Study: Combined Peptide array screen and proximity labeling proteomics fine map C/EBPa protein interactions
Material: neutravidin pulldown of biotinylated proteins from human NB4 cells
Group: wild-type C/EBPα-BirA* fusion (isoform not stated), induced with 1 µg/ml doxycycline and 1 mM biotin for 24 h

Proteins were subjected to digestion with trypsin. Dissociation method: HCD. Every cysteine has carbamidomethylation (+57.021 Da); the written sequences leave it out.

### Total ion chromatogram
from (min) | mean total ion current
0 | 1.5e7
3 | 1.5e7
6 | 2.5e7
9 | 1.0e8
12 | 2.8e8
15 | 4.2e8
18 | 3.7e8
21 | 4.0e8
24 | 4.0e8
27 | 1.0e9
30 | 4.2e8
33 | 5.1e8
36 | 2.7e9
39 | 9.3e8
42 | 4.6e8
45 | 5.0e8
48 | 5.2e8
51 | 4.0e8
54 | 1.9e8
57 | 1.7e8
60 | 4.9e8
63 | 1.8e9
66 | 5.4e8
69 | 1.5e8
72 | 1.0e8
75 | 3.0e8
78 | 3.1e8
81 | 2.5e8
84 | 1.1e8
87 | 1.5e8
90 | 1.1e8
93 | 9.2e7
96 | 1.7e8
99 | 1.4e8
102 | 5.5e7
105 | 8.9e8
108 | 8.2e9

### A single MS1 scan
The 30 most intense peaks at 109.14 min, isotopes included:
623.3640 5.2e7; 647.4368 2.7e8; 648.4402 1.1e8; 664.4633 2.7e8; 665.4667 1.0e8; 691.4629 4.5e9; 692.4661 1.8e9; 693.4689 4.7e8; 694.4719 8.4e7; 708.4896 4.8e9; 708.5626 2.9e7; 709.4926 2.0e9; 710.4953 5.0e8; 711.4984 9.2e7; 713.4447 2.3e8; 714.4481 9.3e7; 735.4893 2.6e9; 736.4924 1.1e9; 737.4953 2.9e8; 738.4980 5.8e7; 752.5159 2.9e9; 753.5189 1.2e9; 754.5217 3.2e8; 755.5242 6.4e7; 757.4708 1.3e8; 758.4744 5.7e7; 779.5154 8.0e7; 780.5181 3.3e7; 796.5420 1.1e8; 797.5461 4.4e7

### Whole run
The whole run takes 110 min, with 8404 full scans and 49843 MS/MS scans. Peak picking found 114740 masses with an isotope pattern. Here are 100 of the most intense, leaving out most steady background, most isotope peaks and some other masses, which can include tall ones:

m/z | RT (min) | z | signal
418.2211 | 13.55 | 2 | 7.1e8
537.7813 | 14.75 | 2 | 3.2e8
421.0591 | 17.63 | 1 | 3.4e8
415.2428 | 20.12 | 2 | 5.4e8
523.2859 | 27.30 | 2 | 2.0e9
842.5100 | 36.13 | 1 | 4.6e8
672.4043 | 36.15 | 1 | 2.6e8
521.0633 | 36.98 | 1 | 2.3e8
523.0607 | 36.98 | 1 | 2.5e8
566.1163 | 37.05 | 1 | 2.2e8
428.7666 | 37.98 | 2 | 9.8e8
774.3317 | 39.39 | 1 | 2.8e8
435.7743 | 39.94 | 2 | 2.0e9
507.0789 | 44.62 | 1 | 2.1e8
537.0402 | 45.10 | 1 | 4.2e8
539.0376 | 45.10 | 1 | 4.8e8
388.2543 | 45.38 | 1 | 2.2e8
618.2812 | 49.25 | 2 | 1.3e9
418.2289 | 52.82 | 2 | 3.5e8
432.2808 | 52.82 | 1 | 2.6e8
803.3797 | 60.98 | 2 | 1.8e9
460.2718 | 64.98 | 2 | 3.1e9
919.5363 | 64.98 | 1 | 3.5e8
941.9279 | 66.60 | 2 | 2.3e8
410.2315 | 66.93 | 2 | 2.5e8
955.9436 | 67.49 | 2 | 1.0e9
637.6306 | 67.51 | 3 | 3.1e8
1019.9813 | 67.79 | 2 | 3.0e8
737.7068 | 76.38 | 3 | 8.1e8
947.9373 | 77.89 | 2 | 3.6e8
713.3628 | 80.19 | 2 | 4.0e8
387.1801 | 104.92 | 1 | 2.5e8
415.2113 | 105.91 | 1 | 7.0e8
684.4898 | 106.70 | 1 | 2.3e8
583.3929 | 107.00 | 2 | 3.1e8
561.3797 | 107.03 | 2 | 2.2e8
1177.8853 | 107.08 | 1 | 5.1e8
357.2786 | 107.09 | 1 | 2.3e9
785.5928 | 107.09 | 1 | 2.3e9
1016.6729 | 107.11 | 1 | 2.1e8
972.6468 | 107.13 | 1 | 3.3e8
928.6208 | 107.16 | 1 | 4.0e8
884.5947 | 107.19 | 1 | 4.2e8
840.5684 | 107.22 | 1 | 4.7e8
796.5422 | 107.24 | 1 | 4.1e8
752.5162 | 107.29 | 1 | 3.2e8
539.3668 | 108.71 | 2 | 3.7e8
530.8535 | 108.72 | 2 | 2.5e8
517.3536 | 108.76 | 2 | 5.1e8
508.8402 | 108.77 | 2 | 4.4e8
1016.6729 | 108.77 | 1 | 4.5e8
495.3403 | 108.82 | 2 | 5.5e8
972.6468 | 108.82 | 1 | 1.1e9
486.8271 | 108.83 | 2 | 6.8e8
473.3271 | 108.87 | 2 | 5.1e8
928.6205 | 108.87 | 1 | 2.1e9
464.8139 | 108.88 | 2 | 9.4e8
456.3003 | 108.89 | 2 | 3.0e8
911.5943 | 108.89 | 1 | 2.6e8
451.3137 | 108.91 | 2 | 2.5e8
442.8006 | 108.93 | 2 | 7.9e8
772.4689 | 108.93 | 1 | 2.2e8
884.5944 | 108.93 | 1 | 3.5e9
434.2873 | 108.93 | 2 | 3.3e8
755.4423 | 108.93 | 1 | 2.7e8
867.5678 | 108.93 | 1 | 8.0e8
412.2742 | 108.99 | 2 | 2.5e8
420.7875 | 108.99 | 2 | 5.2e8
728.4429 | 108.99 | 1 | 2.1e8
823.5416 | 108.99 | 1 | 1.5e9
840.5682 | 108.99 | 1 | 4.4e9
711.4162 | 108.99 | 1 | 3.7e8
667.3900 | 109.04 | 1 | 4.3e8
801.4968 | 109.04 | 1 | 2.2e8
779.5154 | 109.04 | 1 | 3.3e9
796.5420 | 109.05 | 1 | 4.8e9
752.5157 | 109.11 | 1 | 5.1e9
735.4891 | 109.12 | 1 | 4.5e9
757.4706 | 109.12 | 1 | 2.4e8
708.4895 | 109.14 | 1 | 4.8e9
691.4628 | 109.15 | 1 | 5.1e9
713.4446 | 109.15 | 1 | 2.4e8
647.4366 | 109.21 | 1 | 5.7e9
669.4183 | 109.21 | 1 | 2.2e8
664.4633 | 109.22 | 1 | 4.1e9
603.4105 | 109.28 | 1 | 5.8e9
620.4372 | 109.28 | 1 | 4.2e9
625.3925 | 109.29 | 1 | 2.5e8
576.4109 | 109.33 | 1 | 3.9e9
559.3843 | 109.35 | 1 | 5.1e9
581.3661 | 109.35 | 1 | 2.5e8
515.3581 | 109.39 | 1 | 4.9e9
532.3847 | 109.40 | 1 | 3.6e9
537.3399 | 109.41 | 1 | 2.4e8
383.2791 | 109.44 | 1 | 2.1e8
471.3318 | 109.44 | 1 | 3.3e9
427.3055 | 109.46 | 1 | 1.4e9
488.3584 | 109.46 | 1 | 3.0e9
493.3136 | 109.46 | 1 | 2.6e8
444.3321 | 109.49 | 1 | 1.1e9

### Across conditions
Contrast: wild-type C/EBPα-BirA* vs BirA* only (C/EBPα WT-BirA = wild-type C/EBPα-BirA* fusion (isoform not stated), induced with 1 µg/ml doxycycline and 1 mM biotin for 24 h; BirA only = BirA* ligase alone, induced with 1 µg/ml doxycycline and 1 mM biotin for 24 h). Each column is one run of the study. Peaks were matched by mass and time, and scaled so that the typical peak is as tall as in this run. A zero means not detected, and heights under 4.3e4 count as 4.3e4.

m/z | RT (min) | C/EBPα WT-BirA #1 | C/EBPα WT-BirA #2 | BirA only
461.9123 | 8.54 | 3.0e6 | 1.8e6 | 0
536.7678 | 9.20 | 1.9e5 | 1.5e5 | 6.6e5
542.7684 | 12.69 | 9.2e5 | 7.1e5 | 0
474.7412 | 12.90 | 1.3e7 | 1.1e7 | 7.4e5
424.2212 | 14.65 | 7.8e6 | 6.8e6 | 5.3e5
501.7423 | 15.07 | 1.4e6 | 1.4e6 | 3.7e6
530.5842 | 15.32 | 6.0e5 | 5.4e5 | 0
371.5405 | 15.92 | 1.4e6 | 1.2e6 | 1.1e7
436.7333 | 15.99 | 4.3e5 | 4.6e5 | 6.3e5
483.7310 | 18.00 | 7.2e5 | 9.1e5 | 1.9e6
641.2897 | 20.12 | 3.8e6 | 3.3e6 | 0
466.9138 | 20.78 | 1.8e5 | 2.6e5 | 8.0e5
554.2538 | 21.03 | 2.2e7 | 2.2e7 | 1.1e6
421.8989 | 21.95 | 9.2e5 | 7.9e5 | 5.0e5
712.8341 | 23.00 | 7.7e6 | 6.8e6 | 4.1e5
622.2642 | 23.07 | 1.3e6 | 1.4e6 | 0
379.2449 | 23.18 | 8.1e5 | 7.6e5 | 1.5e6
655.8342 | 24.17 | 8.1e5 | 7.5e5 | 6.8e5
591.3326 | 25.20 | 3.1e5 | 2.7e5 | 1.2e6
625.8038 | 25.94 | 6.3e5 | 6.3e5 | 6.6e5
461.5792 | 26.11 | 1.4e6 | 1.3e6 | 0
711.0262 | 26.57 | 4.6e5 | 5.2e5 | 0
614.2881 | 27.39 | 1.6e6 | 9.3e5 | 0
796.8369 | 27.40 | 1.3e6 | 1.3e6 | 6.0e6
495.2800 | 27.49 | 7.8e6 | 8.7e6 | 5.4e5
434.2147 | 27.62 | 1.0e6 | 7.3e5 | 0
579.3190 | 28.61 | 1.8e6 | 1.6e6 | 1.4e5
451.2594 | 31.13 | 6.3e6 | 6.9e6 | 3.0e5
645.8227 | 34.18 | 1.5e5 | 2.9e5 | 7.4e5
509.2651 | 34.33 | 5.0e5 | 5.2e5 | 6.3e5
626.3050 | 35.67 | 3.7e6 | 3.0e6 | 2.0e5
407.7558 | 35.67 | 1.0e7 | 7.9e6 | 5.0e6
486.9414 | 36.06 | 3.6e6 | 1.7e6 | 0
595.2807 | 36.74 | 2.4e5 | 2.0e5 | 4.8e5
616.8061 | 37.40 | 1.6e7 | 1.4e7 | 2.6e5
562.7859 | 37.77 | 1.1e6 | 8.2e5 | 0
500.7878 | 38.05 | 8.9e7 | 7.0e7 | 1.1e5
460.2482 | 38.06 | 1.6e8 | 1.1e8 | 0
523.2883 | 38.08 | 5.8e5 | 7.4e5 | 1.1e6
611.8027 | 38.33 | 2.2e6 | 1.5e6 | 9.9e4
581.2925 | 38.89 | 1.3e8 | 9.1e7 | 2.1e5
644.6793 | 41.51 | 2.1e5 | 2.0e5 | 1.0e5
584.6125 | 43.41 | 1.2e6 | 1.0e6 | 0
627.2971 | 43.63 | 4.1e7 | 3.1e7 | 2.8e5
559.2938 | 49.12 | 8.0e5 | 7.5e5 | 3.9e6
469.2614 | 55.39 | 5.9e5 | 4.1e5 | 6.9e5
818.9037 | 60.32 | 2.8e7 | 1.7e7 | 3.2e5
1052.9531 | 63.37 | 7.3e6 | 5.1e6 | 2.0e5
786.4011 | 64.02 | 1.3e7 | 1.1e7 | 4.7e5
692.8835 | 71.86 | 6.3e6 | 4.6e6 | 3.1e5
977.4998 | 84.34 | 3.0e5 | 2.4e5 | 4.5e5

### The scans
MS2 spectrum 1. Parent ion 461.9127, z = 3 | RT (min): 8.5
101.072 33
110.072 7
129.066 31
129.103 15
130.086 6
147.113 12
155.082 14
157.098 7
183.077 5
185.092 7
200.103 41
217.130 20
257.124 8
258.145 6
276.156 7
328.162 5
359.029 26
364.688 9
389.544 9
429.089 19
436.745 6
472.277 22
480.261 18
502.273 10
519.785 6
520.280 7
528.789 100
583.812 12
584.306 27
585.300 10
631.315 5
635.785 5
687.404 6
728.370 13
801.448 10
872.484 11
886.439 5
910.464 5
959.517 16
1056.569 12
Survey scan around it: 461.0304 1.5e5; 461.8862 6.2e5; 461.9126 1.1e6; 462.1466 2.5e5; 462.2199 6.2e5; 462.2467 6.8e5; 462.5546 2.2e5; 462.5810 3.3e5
Potential peptides:
#1 AGAQPSANSKPVEK (0.99)
From: Zinc finger protein 516 (ZNF516, Q92618)
Fragment matches: 147.113 -> y1; 276.156 -> y2; 472.277 -> y4; 687.404 -> y6; 801.448 -> y7; 872.484 -> y8; 436.745 -> y8++; 959.517 -> y9; 480.261 -> y9++; 1056.569 -> y10; 528.789 -> y10++; 129.066 -> b2; 200.103 -> b3; 328.162 -> b4; 129.103 -> y1-H2O; 130.086 -> y1-NH3; 258.145 -> y2-H2O; 519.785 -> y10-H2O++; 520.280 -> y10-NH3++; 583.812 -> y11-H2O++; 584.306 -> y11-NH3++; 101.072 -> a2; 157.098 -> internal-PS-CO; 185.092 -> internal-PS; 257.124 -> internal-GAQ; 585.300 -> internal-PSANSK
Probable second peptide in the scan: ICSHSAPEQQAR/3 at m/z 461.89, with 502.273 -> y4; 631.315 -> y5; 728.370 -> y6; 886.439 -> y8

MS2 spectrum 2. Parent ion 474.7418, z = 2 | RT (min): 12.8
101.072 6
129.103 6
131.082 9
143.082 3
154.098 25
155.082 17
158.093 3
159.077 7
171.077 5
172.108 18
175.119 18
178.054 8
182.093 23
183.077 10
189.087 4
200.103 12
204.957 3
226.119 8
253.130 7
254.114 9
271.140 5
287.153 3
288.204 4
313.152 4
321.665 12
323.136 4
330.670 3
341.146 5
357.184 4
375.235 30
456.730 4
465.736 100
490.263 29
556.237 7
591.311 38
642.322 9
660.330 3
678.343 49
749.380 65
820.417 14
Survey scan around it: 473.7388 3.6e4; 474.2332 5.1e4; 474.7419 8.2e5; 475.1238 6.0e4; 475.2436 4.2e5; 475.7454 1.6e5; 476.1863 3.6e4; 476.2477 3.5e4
Potential peptides:
#1 QAASTDSLR (0.99)
From: Dachshund homolog 1 (DACH1, Q9UI36)
Fragment matches: 175.119 -> y1; 288.204 -> y2; 375.235 -> y3; 490.263 -> y4; 591.311 -> y5; 678.343 -> y6; 749.380 -> y7; 820.417 -> y8; 200.103 -> b2; 271.140 -> b3; 158.093 -> y1-NH3; 287.153 -> y5-H2O++; 660.330 -> y6-H2O; 330.670 -> y6-H2O++; 182.093 -> b2-H2O; 183.077 -> b2-NH3; 253.130 -> b3-H2O; 254.114 -> b3-NH3; 341.146 -> b4-NH3; 556.237 -> b6-H2O; 101.072 -> a1; 172.108 -> a2; 465.736 -> prec-H2O++; 131.082 -> internal-AS-CO; 143.082 -> internal-AA; 159.077 -> internal-AS; 171.077 -> internal-ST-H2O; 189.087 -> internal-ST

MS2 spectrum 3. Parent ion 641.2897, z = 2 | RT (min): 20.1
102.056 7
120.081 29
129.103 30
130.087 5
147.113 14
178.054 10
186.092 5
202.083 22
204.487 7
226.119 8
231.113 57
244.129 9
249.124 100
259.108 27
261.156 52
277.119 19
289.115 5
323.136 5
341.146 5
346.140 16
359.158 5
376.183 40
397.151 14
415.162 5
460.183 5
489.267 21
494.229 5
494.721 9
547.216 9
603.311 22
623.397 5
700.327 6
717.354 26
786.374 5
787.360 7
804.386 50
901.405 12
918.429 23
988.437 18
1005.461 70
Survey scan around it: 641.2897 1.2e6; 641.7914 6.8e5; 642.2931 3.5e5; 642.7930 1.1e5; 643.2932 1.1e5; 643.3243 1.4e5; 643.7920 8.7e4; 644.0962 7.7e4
Potential peptides:
#1 EFSNSNNLDNK (0.99)
From: Zinc finger E-box-binding homeobox 2 (ZEB2, O60315)
Fragment matches: 147.113 -> y1; 261.156 -> y2; 376.183 -> y3; 489.267 -> y4; 603.311 -> y5; 717.354 -> y6; 804.386 -> y7; 918.429 -> y8; 1005.461 -> y9; 277.119 -> b2; 129.103 -> y1-H2O; 130.087 -> y1-NH3; 244.129 -> y2-NH3; 359.158 -> y3-NH3; 700.327 -> y6-NH3; 786.374 -> y7-H2O; 787.360 -> y7-NH3; 901.405 -> y8-NH3; 988.437 -> y9-NH3; 494.229 -> y9-H2O++; 494.721 -> y9-NH3++; 259.108 -> b2-H2O; 346.140 -> b3-H2O; 460.183 -> b4-H2O; 547.216 -> b5-H2O; 102.056 -> a1; 249.124 -> a2; 202.083 -> internal-SN; 289.115 -> internal-SNS; 120.081 -> imm(F)

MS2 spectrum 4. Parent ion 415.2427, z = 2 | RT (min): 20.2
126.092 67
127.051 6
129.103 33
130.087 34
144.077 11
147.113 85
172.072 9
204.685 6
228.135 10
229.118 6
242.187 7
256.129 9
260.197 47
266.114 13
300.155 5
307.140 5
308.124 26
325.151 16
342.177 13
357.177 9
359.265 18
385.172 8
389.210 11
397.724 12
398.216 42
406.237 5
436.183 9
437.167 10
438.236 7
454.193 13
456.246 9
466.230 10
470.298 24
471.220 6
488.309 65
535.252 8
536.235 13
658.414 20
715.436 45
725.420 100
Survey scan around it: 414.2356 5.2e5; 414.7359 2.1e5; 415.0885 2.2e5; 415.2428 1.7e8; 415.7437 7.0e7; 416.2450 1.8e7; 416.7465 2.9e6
Potential peptides:
#1 QVNEVLK (0.98)
From: Hemicentin-1 (HMCN1, Q96RW7)
Fragment matches: 147.113 -> y1; 260.197 -> y2; 359.265 -> y3; 488.309 -> y4; 228.135 -> b2; 342.177 -> b3; 471.220 -> b4; 129.103 -> y1-H2O; 130.087 -> y1-NH3; 242.187 -> y2-H2O; 470.298 -> y4-H2O; 325.151 -> b3-NH3; 454.193 -> b4-NH3; 406.237 -> prec-H2O++; 456.246 -> internal-NEVL

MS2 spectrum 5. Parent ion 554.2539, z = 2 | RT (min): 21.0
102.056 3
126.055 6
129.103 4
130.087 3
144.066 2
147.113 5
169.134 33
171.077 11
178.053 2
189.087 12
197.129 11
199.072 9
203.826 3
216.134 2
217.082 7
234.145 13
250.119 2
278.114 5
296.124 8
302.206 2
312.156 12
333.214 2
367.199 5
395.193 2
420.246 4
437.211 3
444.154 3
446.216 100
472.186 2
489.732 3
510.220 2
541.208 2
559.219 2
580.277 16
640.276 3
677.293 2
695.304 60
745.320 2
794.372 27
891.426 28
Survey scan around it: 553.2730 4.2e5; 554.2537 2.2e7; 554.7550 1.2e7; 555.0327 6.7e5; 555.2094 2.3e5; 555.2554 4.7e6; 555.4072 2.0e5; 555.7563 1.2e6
Potential peptides:
#1 ESPVDCSVSK (0.99)
From: Friend leukemia integration 1 transcription factor (FLI1, Q01543)
Fragment matches: 147.113 -> y1; 234.145 -> y2; 333.214 -> y3; 420.246 -> y4; 580.277 -> y5; 695.304 -> y6; 794.372 -> y7; 891.426 -> y8; 446.216 -> y8++; 489.732 -> y9++; 217.082 -> b2; 129.103 -> y1-H2O; 130.087 -> y1-NH3; 216.134 -> y2-H2O; 677.293 -> y6-H2O; 437.211 -> y8-H2O++; 199.072 -> b2-H2O; 296.124 -> b3-H2O; 395.193 -> b4-H2O; 510.220 -> b5-H2O; 102.056 -> a1; 189.087 -> a2; 169.134 -> internal-PV-CO; 197.129 -> internal-PV; 312.156 -> internal-PVD; 472.186 -> internal-PVDC; 559.219 -> internal-PVDCS

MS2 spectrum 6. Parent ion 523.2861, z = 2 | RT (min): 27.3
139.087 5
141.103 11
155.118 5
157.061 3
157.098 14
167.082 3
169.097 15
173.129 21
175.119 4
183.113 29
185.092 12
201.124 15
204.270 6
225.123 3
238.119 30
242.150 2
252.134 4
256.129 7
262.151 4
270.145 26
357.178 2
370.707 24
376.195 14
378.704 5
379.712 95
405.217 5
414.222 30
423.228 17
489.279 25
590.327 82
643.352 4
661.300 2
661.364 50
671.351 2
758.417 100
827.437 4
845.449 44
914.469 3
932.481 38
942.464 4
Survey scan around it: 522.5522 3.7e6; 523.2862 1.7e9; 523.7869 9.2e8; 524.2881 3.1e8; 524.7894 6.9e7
Potential peptides:
#1 LSSPATLNSR (0.99)
From: Trypsin (P00761, Sus scrofa), a common contaminant
Fragment matches: 175.119 -> y1; 262.151 -> y2; 376.195 -> y3; 489.279 -> y4; 590.327 -> y5; 661.364 -> y6; 758.417 -> y7; 379.712 -> y7++; 845.449 -> y8; 423.228 -> y8++; 932.481 -> y9; 201.124 -> b2; 643.352 -> y6-H2O; 370.707 -> y7-H2O++; 827.437 -> y8-H2O; 414.222 -> y8-H2O++; 914.469 -> y9-H2O; 183.113 -> b2-H2O; 270.145 -> b3-H2O; 173.129 -> a2; 141.103 -> internal-PA-CO; 157.098 -> internal-SP-CO; 167.082 -> internal-SP-H2O; 169.097 -> internal-PA; 185.092 -> internal-SP; 238.119 -> internal-SPA-H2O; 256.129 -> internal-SPA; 357.178 -> internal-SPAT

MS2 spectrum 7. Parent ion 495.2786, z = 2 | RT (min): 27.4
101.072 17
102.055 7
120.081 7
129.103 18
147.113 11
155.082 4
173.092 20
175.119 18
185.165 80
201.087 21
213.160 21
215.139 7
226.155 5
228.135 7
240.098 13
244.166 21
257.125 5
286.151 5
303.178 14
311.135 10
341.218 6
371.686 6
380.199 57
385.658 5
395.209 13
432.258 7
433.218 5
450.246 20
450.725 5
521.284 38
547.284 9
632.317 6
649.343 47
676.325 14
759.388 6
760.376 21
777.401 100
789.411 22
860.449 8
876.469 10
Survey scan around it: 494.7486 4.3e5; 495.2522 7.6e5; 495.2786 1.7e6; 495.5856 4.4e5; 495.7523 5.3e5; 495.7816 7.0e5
Potential peptides:
#1 LVQQAFQR (0.99)
From: AT-rich interactive domain-containing protein 3B (ARID3B, Q8IVW6)
Fragment matches: 175.119 -> y1; 303.178 -> y2; 450.246 -> y3; 521.284 -> y4; 649.343 -> y5; 777.401 -> y6; 876.469 -> y7; 213.160 -> b2; 341.218 -> b3; 286.151 -> y2-NH3; 433.218 -> y3-NH3; 632.317 -> y5-NH3; 760.376 -> y6-NH3; 185.165 -> a2; 228.135 -> internal-VQ; 257.125 -> internal-QQ; 101.072 -> imm(Q); 120.081 -> imm(F)

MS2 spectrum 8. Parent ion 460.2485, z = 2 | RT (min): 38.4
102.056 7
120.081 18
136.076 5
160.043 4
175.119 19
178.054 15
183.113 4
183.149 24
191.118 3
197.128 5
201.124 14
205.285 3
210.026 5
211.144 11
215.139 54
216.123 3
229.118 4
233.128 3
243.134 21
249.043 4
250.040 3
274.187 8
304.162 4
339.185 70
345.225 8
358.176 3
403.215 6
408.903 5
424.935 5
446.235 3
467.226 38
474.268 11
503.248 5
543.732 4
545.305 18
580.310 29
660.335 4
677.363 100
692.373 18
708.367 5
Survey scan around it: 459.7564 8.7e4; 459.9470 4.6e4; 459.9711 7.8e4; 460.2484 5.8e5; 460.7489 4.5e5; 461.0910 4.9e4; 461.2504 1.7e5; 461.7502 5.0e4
Potential peptides:
#1 LEPLYER (0.99)
From: CCAAT/enhancer-binding protein alpha (CEBPA, P49715)
Fragment matches: 175.119 -> y1; 304.162 -> y2; 467.226 -> y3; 580.310 -> y4; 677.363 -> y5; 339.185 -> y5++; 243.134 -> b2; 660.335 -> y5-NH3; 215.139 -> a2; 183.149 -> internal-PL-CO; 211.144 -> internal-PL; 503.248 -> internal-EPLY; 102.056 -> imm(E); 136.076 -> imm(Y)

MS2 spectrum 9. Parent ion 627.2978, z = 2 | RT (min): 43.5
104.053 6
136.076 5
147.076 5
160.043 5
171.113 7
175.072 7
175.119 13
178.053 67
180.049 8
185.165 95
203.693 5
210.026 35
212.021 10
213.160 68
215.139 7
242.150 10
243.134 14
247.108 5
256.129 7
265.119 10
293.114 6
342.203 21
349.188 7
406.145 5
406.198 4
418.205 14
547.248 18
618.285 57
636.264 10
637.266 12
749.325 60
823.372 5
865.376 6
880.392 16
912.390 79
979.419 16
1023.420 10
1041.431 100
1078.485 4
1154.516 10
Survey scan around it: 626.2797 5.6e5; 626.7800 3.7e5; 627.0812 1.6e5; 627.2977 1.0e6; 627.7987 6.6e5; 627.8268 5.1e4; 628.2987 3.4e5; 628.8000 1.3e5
Potential peptides:
#1 VLEYMAENER (0.99)
From: CCAAT/enhancer-binding protein epsilon (CEBPE, Q15744)
Fragment matches: 175.119 -> y1; 418.205 -> y3; 547.248 -> y4; 618.285 -> y5; 749.325 -> y6; 912.390 -> y7; 1041.431 -> y8; 1154.516 -> y9; 213.160 -> b2; 342.203 -> b3; 1023.420 -> y8-H2O; 185.165 -> a2; 215.139 -> internal-LE-CO; 243.134 -> internal-LE; 265.119 -> internal-EY-CO; 293.114 -> internal-EY; 406.198 -> internal-LEY; 104.053 -> imm(M); 136.076 -> imm(Y)

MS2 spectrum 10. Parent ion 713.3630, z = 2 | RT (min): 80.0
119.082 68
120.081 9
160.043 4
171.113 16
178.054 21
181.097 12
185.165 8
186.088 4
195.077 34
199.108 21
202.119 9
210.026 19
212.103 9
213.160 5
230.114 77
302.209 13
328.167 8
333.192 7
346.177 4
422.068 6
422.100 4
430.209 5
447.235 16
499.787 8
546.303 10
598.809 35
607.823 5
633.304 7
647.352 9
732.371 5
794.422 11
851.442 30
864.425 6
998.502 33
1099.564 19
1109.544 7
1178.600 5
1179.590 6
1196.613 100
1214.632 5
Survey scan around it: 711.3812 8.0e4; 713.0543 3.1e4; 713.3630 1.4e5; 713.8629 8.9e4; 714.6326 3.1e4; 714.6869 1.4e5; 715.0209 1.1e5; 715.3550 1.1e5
Potential peptides:
#1 TQPTFGFTVNWK (0.99)
From: Avidin (AVD, P02701, Gallus gallus), a common contaminant
Fragment matches: 333.192 -> y2; 447.235 -> y3; 546.303 -> y4; 647.352 -> y5; 794.422 -> y6; 851.442 -> y7; 998.502 -> y8; 1099.564 -> y9; 1196.613 -> y10; 598.809 -> y10++; 230.114 -> b2; 430.209 -> y3-NH3; 1178.600 -> y10-H2O; 1179.590 -> y10-NH3; 212.103 -> b2-H2O; 202.119 -> a2; 171.113 -> internal-PT-CO; 181.097 -> internal-PT-H2O; 199.108 -> internal-PT; 328.167 -> internal-PTF-H2O; 346.177 -> internal-PTF; 120.081 -> imm(F)

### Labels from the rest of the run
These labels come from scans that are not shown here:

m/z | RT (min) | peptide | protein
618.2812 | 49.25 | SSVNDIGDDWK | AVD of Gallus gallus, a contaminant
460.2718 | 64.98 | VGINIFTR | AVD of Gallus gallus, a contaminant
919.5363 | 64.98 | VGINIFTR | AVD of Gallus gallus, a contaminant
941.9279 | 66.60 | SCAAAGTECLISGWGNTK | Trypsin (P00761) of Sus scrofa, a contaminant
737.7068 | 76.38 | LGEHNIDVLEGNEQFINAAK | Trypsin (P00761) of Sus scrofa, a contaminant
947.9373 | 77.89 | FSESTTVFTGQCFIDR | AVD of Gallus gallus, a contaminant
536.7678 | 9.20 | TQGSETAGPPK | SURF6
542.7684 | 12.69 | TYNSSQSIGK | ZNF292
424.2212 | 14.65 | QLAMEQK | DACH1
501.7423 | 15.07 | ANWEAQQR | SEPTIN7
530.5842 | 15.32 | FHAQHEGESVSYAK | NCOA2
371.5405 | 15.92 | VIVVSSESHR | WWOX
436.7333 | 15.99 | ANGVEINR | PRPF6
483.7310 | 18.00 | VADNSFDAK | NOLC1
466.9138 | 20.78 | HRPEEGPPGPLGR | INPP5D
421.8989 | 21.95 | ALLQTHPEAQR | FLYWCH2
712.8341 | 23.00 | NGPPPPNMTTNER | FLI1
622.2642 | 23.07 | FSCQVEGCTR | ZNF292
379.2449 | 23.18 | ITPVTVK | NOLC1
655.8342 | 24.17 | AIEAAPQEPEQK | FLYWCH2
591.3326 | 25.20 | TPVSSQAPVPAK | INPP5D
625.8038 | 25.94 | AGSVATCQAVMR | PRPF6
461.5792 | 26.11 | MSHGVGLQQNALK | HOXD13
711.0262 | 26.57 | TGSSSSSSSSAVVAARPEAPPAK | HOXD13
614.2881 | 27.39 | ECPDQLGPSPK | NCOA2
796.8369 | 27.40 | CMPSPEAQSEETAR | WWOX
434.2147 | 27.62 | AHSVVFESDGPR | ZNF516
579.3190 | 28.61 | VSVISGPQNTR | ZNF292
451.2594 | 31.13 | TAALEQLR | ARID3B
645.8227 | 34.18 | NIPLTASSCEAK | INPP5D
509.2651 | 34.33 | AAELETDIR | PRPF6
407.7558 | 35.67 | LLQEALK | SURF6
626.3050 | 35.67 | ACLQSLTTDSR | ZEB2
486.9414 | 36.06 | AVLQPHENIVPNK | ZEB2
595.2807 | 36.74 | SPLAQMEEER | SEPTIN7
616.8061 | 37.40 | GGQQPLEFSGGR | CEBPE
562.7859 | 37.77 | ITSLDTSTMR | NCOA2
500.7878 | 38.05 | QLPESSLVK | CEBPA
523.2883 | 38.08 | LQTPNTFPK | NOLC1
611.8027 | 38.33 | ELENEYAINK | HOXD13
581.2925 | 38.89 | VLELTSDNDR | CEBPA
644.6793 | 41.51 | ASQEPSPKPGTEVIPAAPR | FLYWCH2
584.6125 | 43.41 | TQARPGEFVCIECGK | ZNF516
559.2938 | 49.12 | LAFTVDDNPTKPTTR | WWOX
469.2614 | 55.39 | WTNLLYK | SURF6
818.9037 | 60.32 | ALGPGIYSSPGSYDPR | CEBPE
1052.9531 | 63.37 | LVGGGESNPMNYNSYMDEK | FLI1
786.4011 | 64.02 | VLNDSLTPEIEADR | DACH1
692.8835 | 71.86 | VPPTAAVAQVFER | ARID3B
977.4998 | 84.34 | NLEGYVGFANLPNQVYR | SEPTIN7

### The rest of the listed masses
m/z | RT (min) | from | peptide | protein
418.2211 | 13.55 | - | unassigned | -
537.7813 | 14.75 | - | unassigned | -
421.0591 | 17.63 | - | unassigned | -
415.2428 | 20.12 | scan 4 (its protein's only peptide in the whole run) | QVNEVLK | HMCN1 (rests on one peptide)
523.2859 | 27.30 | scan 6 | LSSPATLNSR | Trypsin (P00761) of Sus scrofa, a contaminant
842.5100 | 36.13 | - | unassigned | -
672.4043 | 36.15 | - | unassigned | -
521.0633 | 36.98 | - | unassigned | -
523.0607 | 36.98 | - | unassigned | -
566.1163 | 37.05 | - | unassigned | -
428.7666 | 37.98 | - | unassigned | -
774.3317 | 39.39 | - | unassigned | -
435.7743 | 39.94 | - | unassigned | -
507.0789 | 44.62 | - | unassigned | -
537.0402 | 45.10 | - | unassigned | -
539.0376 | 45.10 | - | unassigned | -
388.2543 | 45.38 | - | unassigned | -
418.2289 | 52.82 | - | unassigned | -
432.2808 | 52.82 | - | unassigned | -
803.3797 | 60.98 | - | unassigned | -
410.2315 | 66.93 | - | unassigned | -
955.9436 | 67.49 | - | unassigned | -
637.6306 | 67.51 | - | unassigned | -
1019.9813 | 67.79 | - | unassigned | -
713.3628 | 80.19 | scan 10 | TQPTFGFTVNWK | AVD of Gallus gallus, a contaminant
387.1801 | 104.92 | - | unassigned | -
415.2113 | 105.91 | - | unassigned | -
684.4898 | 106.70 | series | likely an ethoxylated polymer, one of a series with steps of C2H4O | -
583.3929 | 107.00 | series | likely an ethoxylated polymer, one of a series with steps of C2H4O | -
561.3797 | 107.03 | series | likely an ethoxylated polymer, one of a series with steps of C2H4O | -
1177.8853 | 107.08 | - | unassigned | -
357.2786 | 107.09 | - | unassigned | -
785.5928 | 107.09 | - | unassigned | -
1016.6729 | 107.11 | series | likely an ethoxylated polymer, one of a series with steps of C2H4O | -
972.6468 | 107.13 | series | likely an ethoxylated polymer, one of a series with steps of C2H4O | -
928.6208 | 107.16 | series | likely an ethoxylated polymer, one of a series with steps of C2H4O | -
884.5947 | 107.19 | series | likely an ethoxylated polymer, one of a series with steps of C2H4O | -
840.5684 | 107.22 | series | likely an ethoxylated polymer, one of a series with steps of C2H4O | -
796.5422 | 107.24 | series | likely an ethoxylated polymer, one of a series with steps of C2H4O | -
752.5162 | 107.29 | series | likely an ethoxylated polymer, one of a series with steps of C2H4O | -
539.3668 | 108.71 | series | likely an ethoxylated polymer, one of a series with steps of C2H4O | -
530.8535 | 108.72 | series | likely an ethoxylated polymer, one of a series with steps of C2H4O | -
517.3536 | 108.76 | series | likely an ethoxylated polymer, one of a series with steps of C2H4O | -
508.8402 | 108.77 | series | likely an ethoxylated polymer, one of a series with steps of C2H4O | -
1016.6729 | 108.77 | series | likely an ethoxylated polymer, one of a series with steps of C2H4O | -
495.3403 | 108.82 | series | likely an ethoxylated polymer, one of a series with steps of C2H4O | -
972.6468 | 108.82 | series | likely an ethoxylated polymer, one of a series with steps of C2H4O | -
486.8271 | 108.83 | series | likely an ethoxylated polymer, one of a series with steps of C2H4O | -
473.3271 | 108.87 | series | likely an ethoxylated polymer, one of a series with steps of C2H4O | -
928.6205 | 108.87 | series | likely an ethoxylated polymer, one of a series with steps of C2H4O | -
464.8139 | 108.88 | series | likely an ethoxylated polymer, one of a series with steps of C2H4O | -
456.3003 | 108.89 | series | likely an ethoxylated polymer, one of a series with steps of C2H4O | -
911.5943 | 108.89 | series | likely an ethoxylated polymer, one of a series with steps of C2H4O | -
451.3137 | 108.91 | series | likely an ethoxylated polymer, one of a series with steps of C2H4O | -
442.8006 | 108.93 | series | likely an ethoxylated polymer, one of a series with steps of C2H4O | -
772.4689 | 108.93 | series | likely an ethoxylated polymer, one of a series with steps of C2H4O | -
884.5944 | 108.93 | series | likely an ethoxylated polymer, one of a series with steps of C2H4O | -
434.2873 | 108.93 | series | likely an ethoxylated polymer, one of a series with steps of C2H4O | -
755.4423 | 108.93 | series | likely an ethoxylated polymer, one of a series with steps of C2H4O | -
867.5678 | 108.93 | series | likely an ethoxylated polymer, one of a series with steps of C2H4O | -
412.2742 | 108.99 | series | likely an ethoxylated polymer, one of a series with steps of C2H4O | -
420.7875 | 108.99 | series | likely an ethoxylated polymer, one of a series with steps of C2H4O | -
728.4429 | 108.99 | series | likely an ethoxylated polymer, one of a series with steps of C2H4O | -
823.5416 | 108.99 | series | likely an ethoxylated polymer, one of a series with steps of C2H4O | -
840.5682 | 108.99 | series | likely an ethoxylated polymer, one of a series with steps of C2H4O | -
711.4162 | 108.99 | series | likely an ethoxylated polymer, one of a series with steps of C2H4O | -
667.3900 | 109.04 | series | likely an ethoxylated polymer, one of a series with steps of C2H4O | -
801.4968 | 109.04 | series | likely an ethoxylated polymer, one of a series with steps of C2H4O | -
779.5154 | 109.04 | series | likely an ethoxylated polymer, one of a series with steps of C2H4O | -
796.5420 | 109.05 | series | likely an ethoxylated polymer, one of a series with steps of C2H4O | -
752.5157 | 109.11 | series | likely an ethoxylated polymer, one of a series with steps of C2H4O | -
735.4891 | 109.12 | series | likely an ethoxylated polymer, one of a series with steps of C2H4O | -
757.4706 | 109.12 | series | likely an ethoxylated polymer, one of a series with steps of C2H4O | -
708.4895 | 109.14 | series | likely an ethoxylated polymer, one of a series with steps of C2H4O | -
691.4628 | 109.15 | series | likely an ethoxylated polymer, one of a series with steps of C2H4O | -
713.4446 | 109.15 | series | likely an ethoxylated polymer, one of a series with steps of C2H4O | -
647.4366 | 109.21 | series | likely an ethoxylated polymer, one of a series with steps of C2H4O | -
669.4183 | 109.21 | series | likely an ethoxylated polymer, one of a series with steps of C2H4O | -
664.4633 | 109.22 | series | likely an ethoxylated polymer, one of a series with steps of C2H4O | -
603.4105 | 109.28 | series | likely an ethoxylated polymer, one of a series with steps of C2H4O | -
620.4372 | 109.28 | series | likely an ethoxylated polymer, one of a series with steps of C2H4O | -
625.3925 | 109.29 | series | likely an ethoxylated polymer, one of a series with steps of C2H4O | -
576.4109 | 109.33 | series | likely an ethoxylated polymer, one of a series with steps of C2H4O | -
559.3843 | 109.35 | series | likely an ethoxylated polymer, one of a series with steps of C2H4O | -
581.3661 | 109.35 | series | likely an ethoxylated polymer, one of a series with steps of C2H4O | -
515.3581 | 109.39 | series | likely an ethoxylated polymer, one of a series with steps of C2H4O | -
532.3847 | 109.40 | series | likely an ethoxylated polymer, one of a series with steps of C2H4O | -
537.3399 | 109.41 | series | likely an ethoxylated polymer, one of a series with steps of C2H4O | -
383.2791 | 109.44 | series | likely an ethoxylated polymer, one of a series with steps of C2H4O | -
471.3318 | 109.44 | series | likely an ethoxylated polymer, one of a series with steps of C2H4O | -
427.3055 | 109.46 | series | likely an ethoxylated polymer, one of a series with steps of C2H4O | -
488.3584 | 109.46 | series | likely an ethoxylated polymer, one of a series with steps of C2H4O | -
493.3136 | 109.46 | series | likely an ethoxylated polymer, one of a series with steps of C2H4O | -
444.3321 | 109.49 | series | likely an ethoxylated polymer, one of a series with steps of C2H4O | -
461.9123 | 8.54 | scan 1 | AGAQPSANSKPVEK | ZNF516
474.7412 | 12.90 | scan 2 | QAASTDSLR | DACH1
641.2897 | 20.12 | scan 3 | EFSNSNNLDNK | ZEB2
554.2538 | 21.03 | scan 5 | ESPVDCSVSK | FLI1
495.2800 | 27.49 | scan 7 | LVQQAFQR | ARID3B
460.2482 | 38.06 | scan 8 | LEPLYER | CEBPA
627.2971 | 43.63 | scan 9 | VLEYMAENER | CEBPE

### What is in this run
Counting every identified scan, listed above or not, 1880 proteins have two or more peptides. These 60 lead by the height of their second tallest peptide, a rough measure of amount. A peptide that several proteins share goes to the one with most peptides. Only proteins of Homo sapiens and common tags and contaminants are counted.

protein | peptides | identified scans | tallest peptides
Trypsin (P00761, Sus scrofa), a common contaminant | 49 | 156 | 3.1e9 2.0e9 8.1e8
Avidin (AVD, P02701, Gallus gallus), a common contaminant | 51 | 257 | 3.1e9 1.3e9 4.0e8
Actin, cytoplasmic 1 (ACTB, P60709) | 61 | 139 | 9.0e8 1.9e8 1.8e8
CCAAT/enhancer-binding protein alpha (CEBPA, P49715) | 24 | 41 | 1.6e8 1.3e8 8.9e7
Keratin, type I cytoskeletal 9 (KRT9, P35527), a common contaminant | 37 | 72 | 1.3e8 1.1e8 9.7e7
60 kDa heat shock protein, mitochondrial (HSPD1, P10809) | 55 | 101 | 9.3e7 7.2e7 4.2e7
Keratin, type II cytoskeletal 1 (KRT1, P04264), a common contaminant | 54 | 92 | 8.2e7 6.6e7 5.6e7
Large ribosomal subunit protein uL4 (RPL4, P36578) | 33 | 53 | 9.1e7 6.0e7 1.7e7
Myosin light polypeptide 6 (MYL6, P60660) | 14 | 27 | 7.0e7 5.8e7 3.9e7
Myosin-9 (MYH9, P35579) | 224 | 400 | 7.0e7 5.3e7 5.3e7
Bifunctional ligase/repressor BirA (birA, P06709, Escherichia coli), a common contaminant | 46 | 85 | 1.9e8 4.9e7 3.2e7
Lysozyme C (LYZ, P00698, Gallus gallus), a common contaminant | 25 | 60 | 5.3e7 4.8e7 4.8e7
Elongation factor 1-alpha 1 (EEF1A1, P68104) (or a close relative) | 28 | 39 | 1.2e8 4.4e7 3.0e7
Protein-L-isoaspartate(D-aspartate) O-methyltransferase (PCMT1, P22061) | 31 | 50 | 9.5e7 3.7e7 2.7e7
Pyruvate carboxylase, mitochondrial (PC, P11498) | 60 | 95 | 6.0e7 3.6e7 2.6e7
Tubulin beta chain (TUBB, P07437) | 34 | 69 | 3.6e7 3.1e7 2.4e7
Large ribosomal subunit protein uL30 (RPL7, P18124) | 31 | 43 | 4.1e7 3.0e7 2.9e7
CCAAT/enhancer-binding protein epsilon (CEBPE, Q15744) | 32 | 41 | 4.1e7 2.8e7 2.8e7
Small ribosomal subunit protein uS7 (RPS5, P46782) | 17 | 24 | 4.3e7 2.7e7 2.3e7
Keratin, type I cytoskeletal 10 (KRT10, P13645), a common contaminant | 35 | 53 | 4.1e7 2.5e7 1.7e7
Large ribosomal subunit protein eL19 (RPL19, P84098) | 15 | 25 | 1.2e8 2.3e7 4.5e6
Histone H2B type 1-D (H2BC5, P58876) (or a close relative) | 8 | 14 | 3.2e7 2.2e7 1.8e7
GTP-binding nuclear protein Ran (RAN, P62826) | 17 | 20 | 2.7e7 2.0e7 1.5e7
Large ribosomal subunit protein eL18 (RPL18, Q07020) | 12 | 14 | 2.6e7 2.0e7 1.4e7
DNA-binding protein Ikaros (IKZF1, Q13422) | 24 | 34 | 2.2e7 1.8e7 1.2e7
Histone H4 (H4C1, P62805) | 14 | 22 | 3.9e7 1.8e7 1.2e7
Large ribosomal subunit protein eL28 (RPL28, P46779) | 16 | 19 | 2.1e7 1.8e7 1.7e7
Heat shock cognate 71 kDa protein (HSPA8, P11142) | 44 | 65 | 2.2e7 1.7e7 1.7e7
Heat shock protein HSP 90-beta (HSP90AB1, P08238) | 45 | 61 | 1.7e7 1.7e7 1.2e7
Large ribosomal subunit protein eL15 (RPL15, P61313) | 13 | 16 | 2.0e7 1.6e7 3.7e6
Tubulin alpha-1B chain (TUBA1B, P68363) (or a close relative) | 36 | 54 | 1.8e7 1.5e7 1.3e7
Poly(rC)-binding protein 1 (PCBP1, Q15365) | 16 | 25 | 1.6e7 1.5e7 9.5e6
Histone H3.1 (H3C1, P68431) (or a close relative) | 7 | 9 | 2.4e7 1.5e7 1.4e7
Histone H2A type 1-B/E (H2AC4, P04908) (or a close relative) | 6 | 7 | 1.9e7 1.4e7 5.9e6
Methylcrotonoyl-CoA carboxylase subunit alpha, mitochondrial (MCCC1, Q96RQ3) | 38 | 55 | 1.6e7 1.3e7 9.6e6
Methylcrotonoyl-CoA carboxylase beta chain, mitochondrial (MCCC2, Q9HCC0) | 28 | 47 | 1.4e7 1.3e7 1.0e7
Alpha-enolase (ENO1, P06733) | 31 | 43 | 2.7e7 1.3e7 9.5e6
Keratin, type II cytoskeletal 2 epidermal (KRT2, P35908), a common contaminant | 34 | 39 | 1.6e7 1.3e7 1.2e7
Dachshund homolog 1 (DACH1, Q9UI36) | 20 | 27 | 1.5e7 1.3e7 1.3e7
Large ribosomal subunit protein eL32 (RPL32, P62910) | 10 | 17 | 1.7e7 1.3e7 7.7e6
Heterogeneous nuclear ribonucleoproteins A2/B1 (HNRNPA2B1, P22626) | 31 | 48 | 2.8e7 1.2e7 9.1e6
Cofilin-1 (CFL1, P23528) | 21 | 29 | 1.5e7 1.2e7 1.0e7
Nucleophosmin (NPM1, P06748) | 14 | 23 | 3.0e7 1.2e7 1.1e7
PEST proteolytic signal-containing nuclear protein (PCNP, Q8WW12) | 10 | 11 | 1.6e7 1.2e7 5.0e6
Acetyl-CoA carboxylase 1 (ACACA, Q13085) | 68 | 88 | 1.4e7 1.1e7 1.0e7
Friend leukemia integration 1 transcription factor (FLI1, Q01543) | 30 | 52 | 2.2e7 1.1e7 7.7e6
ADP/ATP translocase 2 (SLC25A5, P05141) | 18 | 26 | 3.4e7 1.1e7 1.0e7
Large ribosomal subunit protein uL29 (RPL35, P42766) | 13 | 18 | 3.2e7 1.1e7 5.8e6
Large ribosomal subunit protein uL13 (RPL13A, P40429) | 14 | 18 | 1.4e7 1.0e7 5.0e6
Propionyl-CoA carboxylase beta chain, mitochondrial (PCCB, P05166) | 28 | 36 | 1.4e7 9.7e6 7.3e6
Large ribosomal subunit protein uL5 (RPL11, P62913) | 7 | 8 | 1.3e7 8.8e6 6.8e6
Heat shock protein beta-1 (HSPB1, P04792) | 19 | 25 | 9.9e6 8.3e6 4.2e6
Large ribosomal subunit protein uL16 (RPL10, P27635) | 19 | 24 | 1.3e7 8.1e6 2.5e6
Propionyl-CoA carboxylase alpha chain, mitochondrial (PCCA, P05165) | 48 | 66 | 1.0e7 8.0e6 6.7e6
Large ribosomal subunit protein uL3 (RPL3, P39023) | 33 | 39 | 1.3e7 8.0e6 7.3e6
Small ribosomal subunit protein uS4 (RPS9, P46781) | 20 | 23 | 1.8e7 8.0e6 7.9e6
Large ribosomal subunit protein eL20 (RPL18A, Q02543) | 13 | 13 | 8.5e6 7.7e6 7.3e6
Heterogeneous nuclear ribonucleoprotein M (HNRNPM, P52272) | 44 | 67 | 1.2e7 7.6e6 4.7e6
Resistin (RETN, Q9HD89) | 9 | 14 | 1.5e7 7.5e6 4.2e6
Nuclear autoantigenic sperm protein (NASP, P49321) | 23 | 24 | 1.1e7 7.3e6 4.2e6

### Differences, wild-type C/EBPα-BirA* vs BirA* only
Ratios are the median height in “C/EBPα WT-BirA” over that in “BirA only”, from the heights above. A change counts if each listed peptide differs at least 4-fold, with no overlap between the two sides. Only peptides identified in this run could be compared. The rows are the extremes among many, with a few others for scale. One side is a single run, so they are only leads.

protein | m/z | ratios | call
CCAAT/enhancer-binding protein alpha (CEBPA, P49715) | 460.2482, 581.2925, 500.7878 | over 3100, 530, 720 | up in C/EBPα WT-BirA
CCAAT/enhancer-binding protein epsilon (CEBPE, Q15744) | 627.2971, 818.9037, 616.8061 | 130, 70, 58 | up in C/EBPα WT-BirA
Zinc finger E-box-binding homeobox 2 (ZEB2, O60315) | 641.2897, 626.3050, 486.9414 | over 83, 17, over 62 | up in C/EBPα WT-BirA
Zinc finger protein 516 (ZNF516, Q92618) | 461.9123, 584.6125, 434.2147 | over 56, over 26, over 20 | up in C/EBPα WT-BirA, not detected in BirA only
Nuclear receptor coactivator 2 (NCOA2, Q15596) | 614.2881, 562.7859, 530.5842 | over 29, over 22, over 13 | up in C/EBPα WT-BirA, not detected in BirA only
Friend leukemia integration 1 transcription factor (FLI1, Q01543) | 554.2538, 712.8341, 1052.9531 | 20, 18, 31 | up in C/EBPα WT-BirA
Zinc finger protein 292 (ZNF292, O60281) | 579.3190, 622.2642, 542.7684 | 12, over 31, over 19 | up in C/EBPα WT-BirA
Homeobox protein Hox-D13 (HOXD13, P35453) | 611.8027, 461.5792, 711.0262 | 19, over 31, over 11 | up in C/EBPα WT-BirA
AT-rich interactive domain-containing protein 3B (ARID3B, Q8IVW6) | 495.2800, 451.2594, 692.8835 | 15, 22, 18 | up in C/EBPα WT-BirA
Dachshund homolog 1 (DACH1, Q9UI36) | 474.7412, 786.4011, 424.2212 | 16, 26, 14 | up in C/EBPα WT-BirA
FLYWCH family member 2 (FLYWCH2, Q96CP2) | 421.8989, 655.8342, 644.6793 | 1.7, 1.1, 2.05 | no clear difference
Pre-mRNA-processing factor 6 (PRPF6, O94906) | 625.8038, 509.2651, 436.7333 | 0.95, 0.81, 0.71 | no clear difference
Surfeit locus protein 6 (SURF6, O75683) | 407.7558, 469.2614, 536.7678 | 1.8, 0.72, 0.26 | no clear difference
Nucleolar and coiled-body phosphoprotein 1 (NOLC1, Q14978) | 379.2449, 483.7310, 523.2883 | 0.52, 0.43, 0.6 | no clear difference
Septin-7 (SEPTIN7, Q16181) | 501.7423, 977.4998, 595.2807 | 0.38, 0.6, 0.46 | no clear difference
Phosphatidylinositol 3,4,5-trisphosphate 5-phosphatase 1 (INPP5D, Q92835) | 591.3326, 466.9138, 645.8227 | 0.24, 0.28, 0.3 | no clear difference
WW domain-containing oxidoreductase (WWOX, Q9NZC7) | 371.5405, 796.8369, 559.2938 | 0.12, 0.22, 0.2 | down in C/EBPα WT-BirA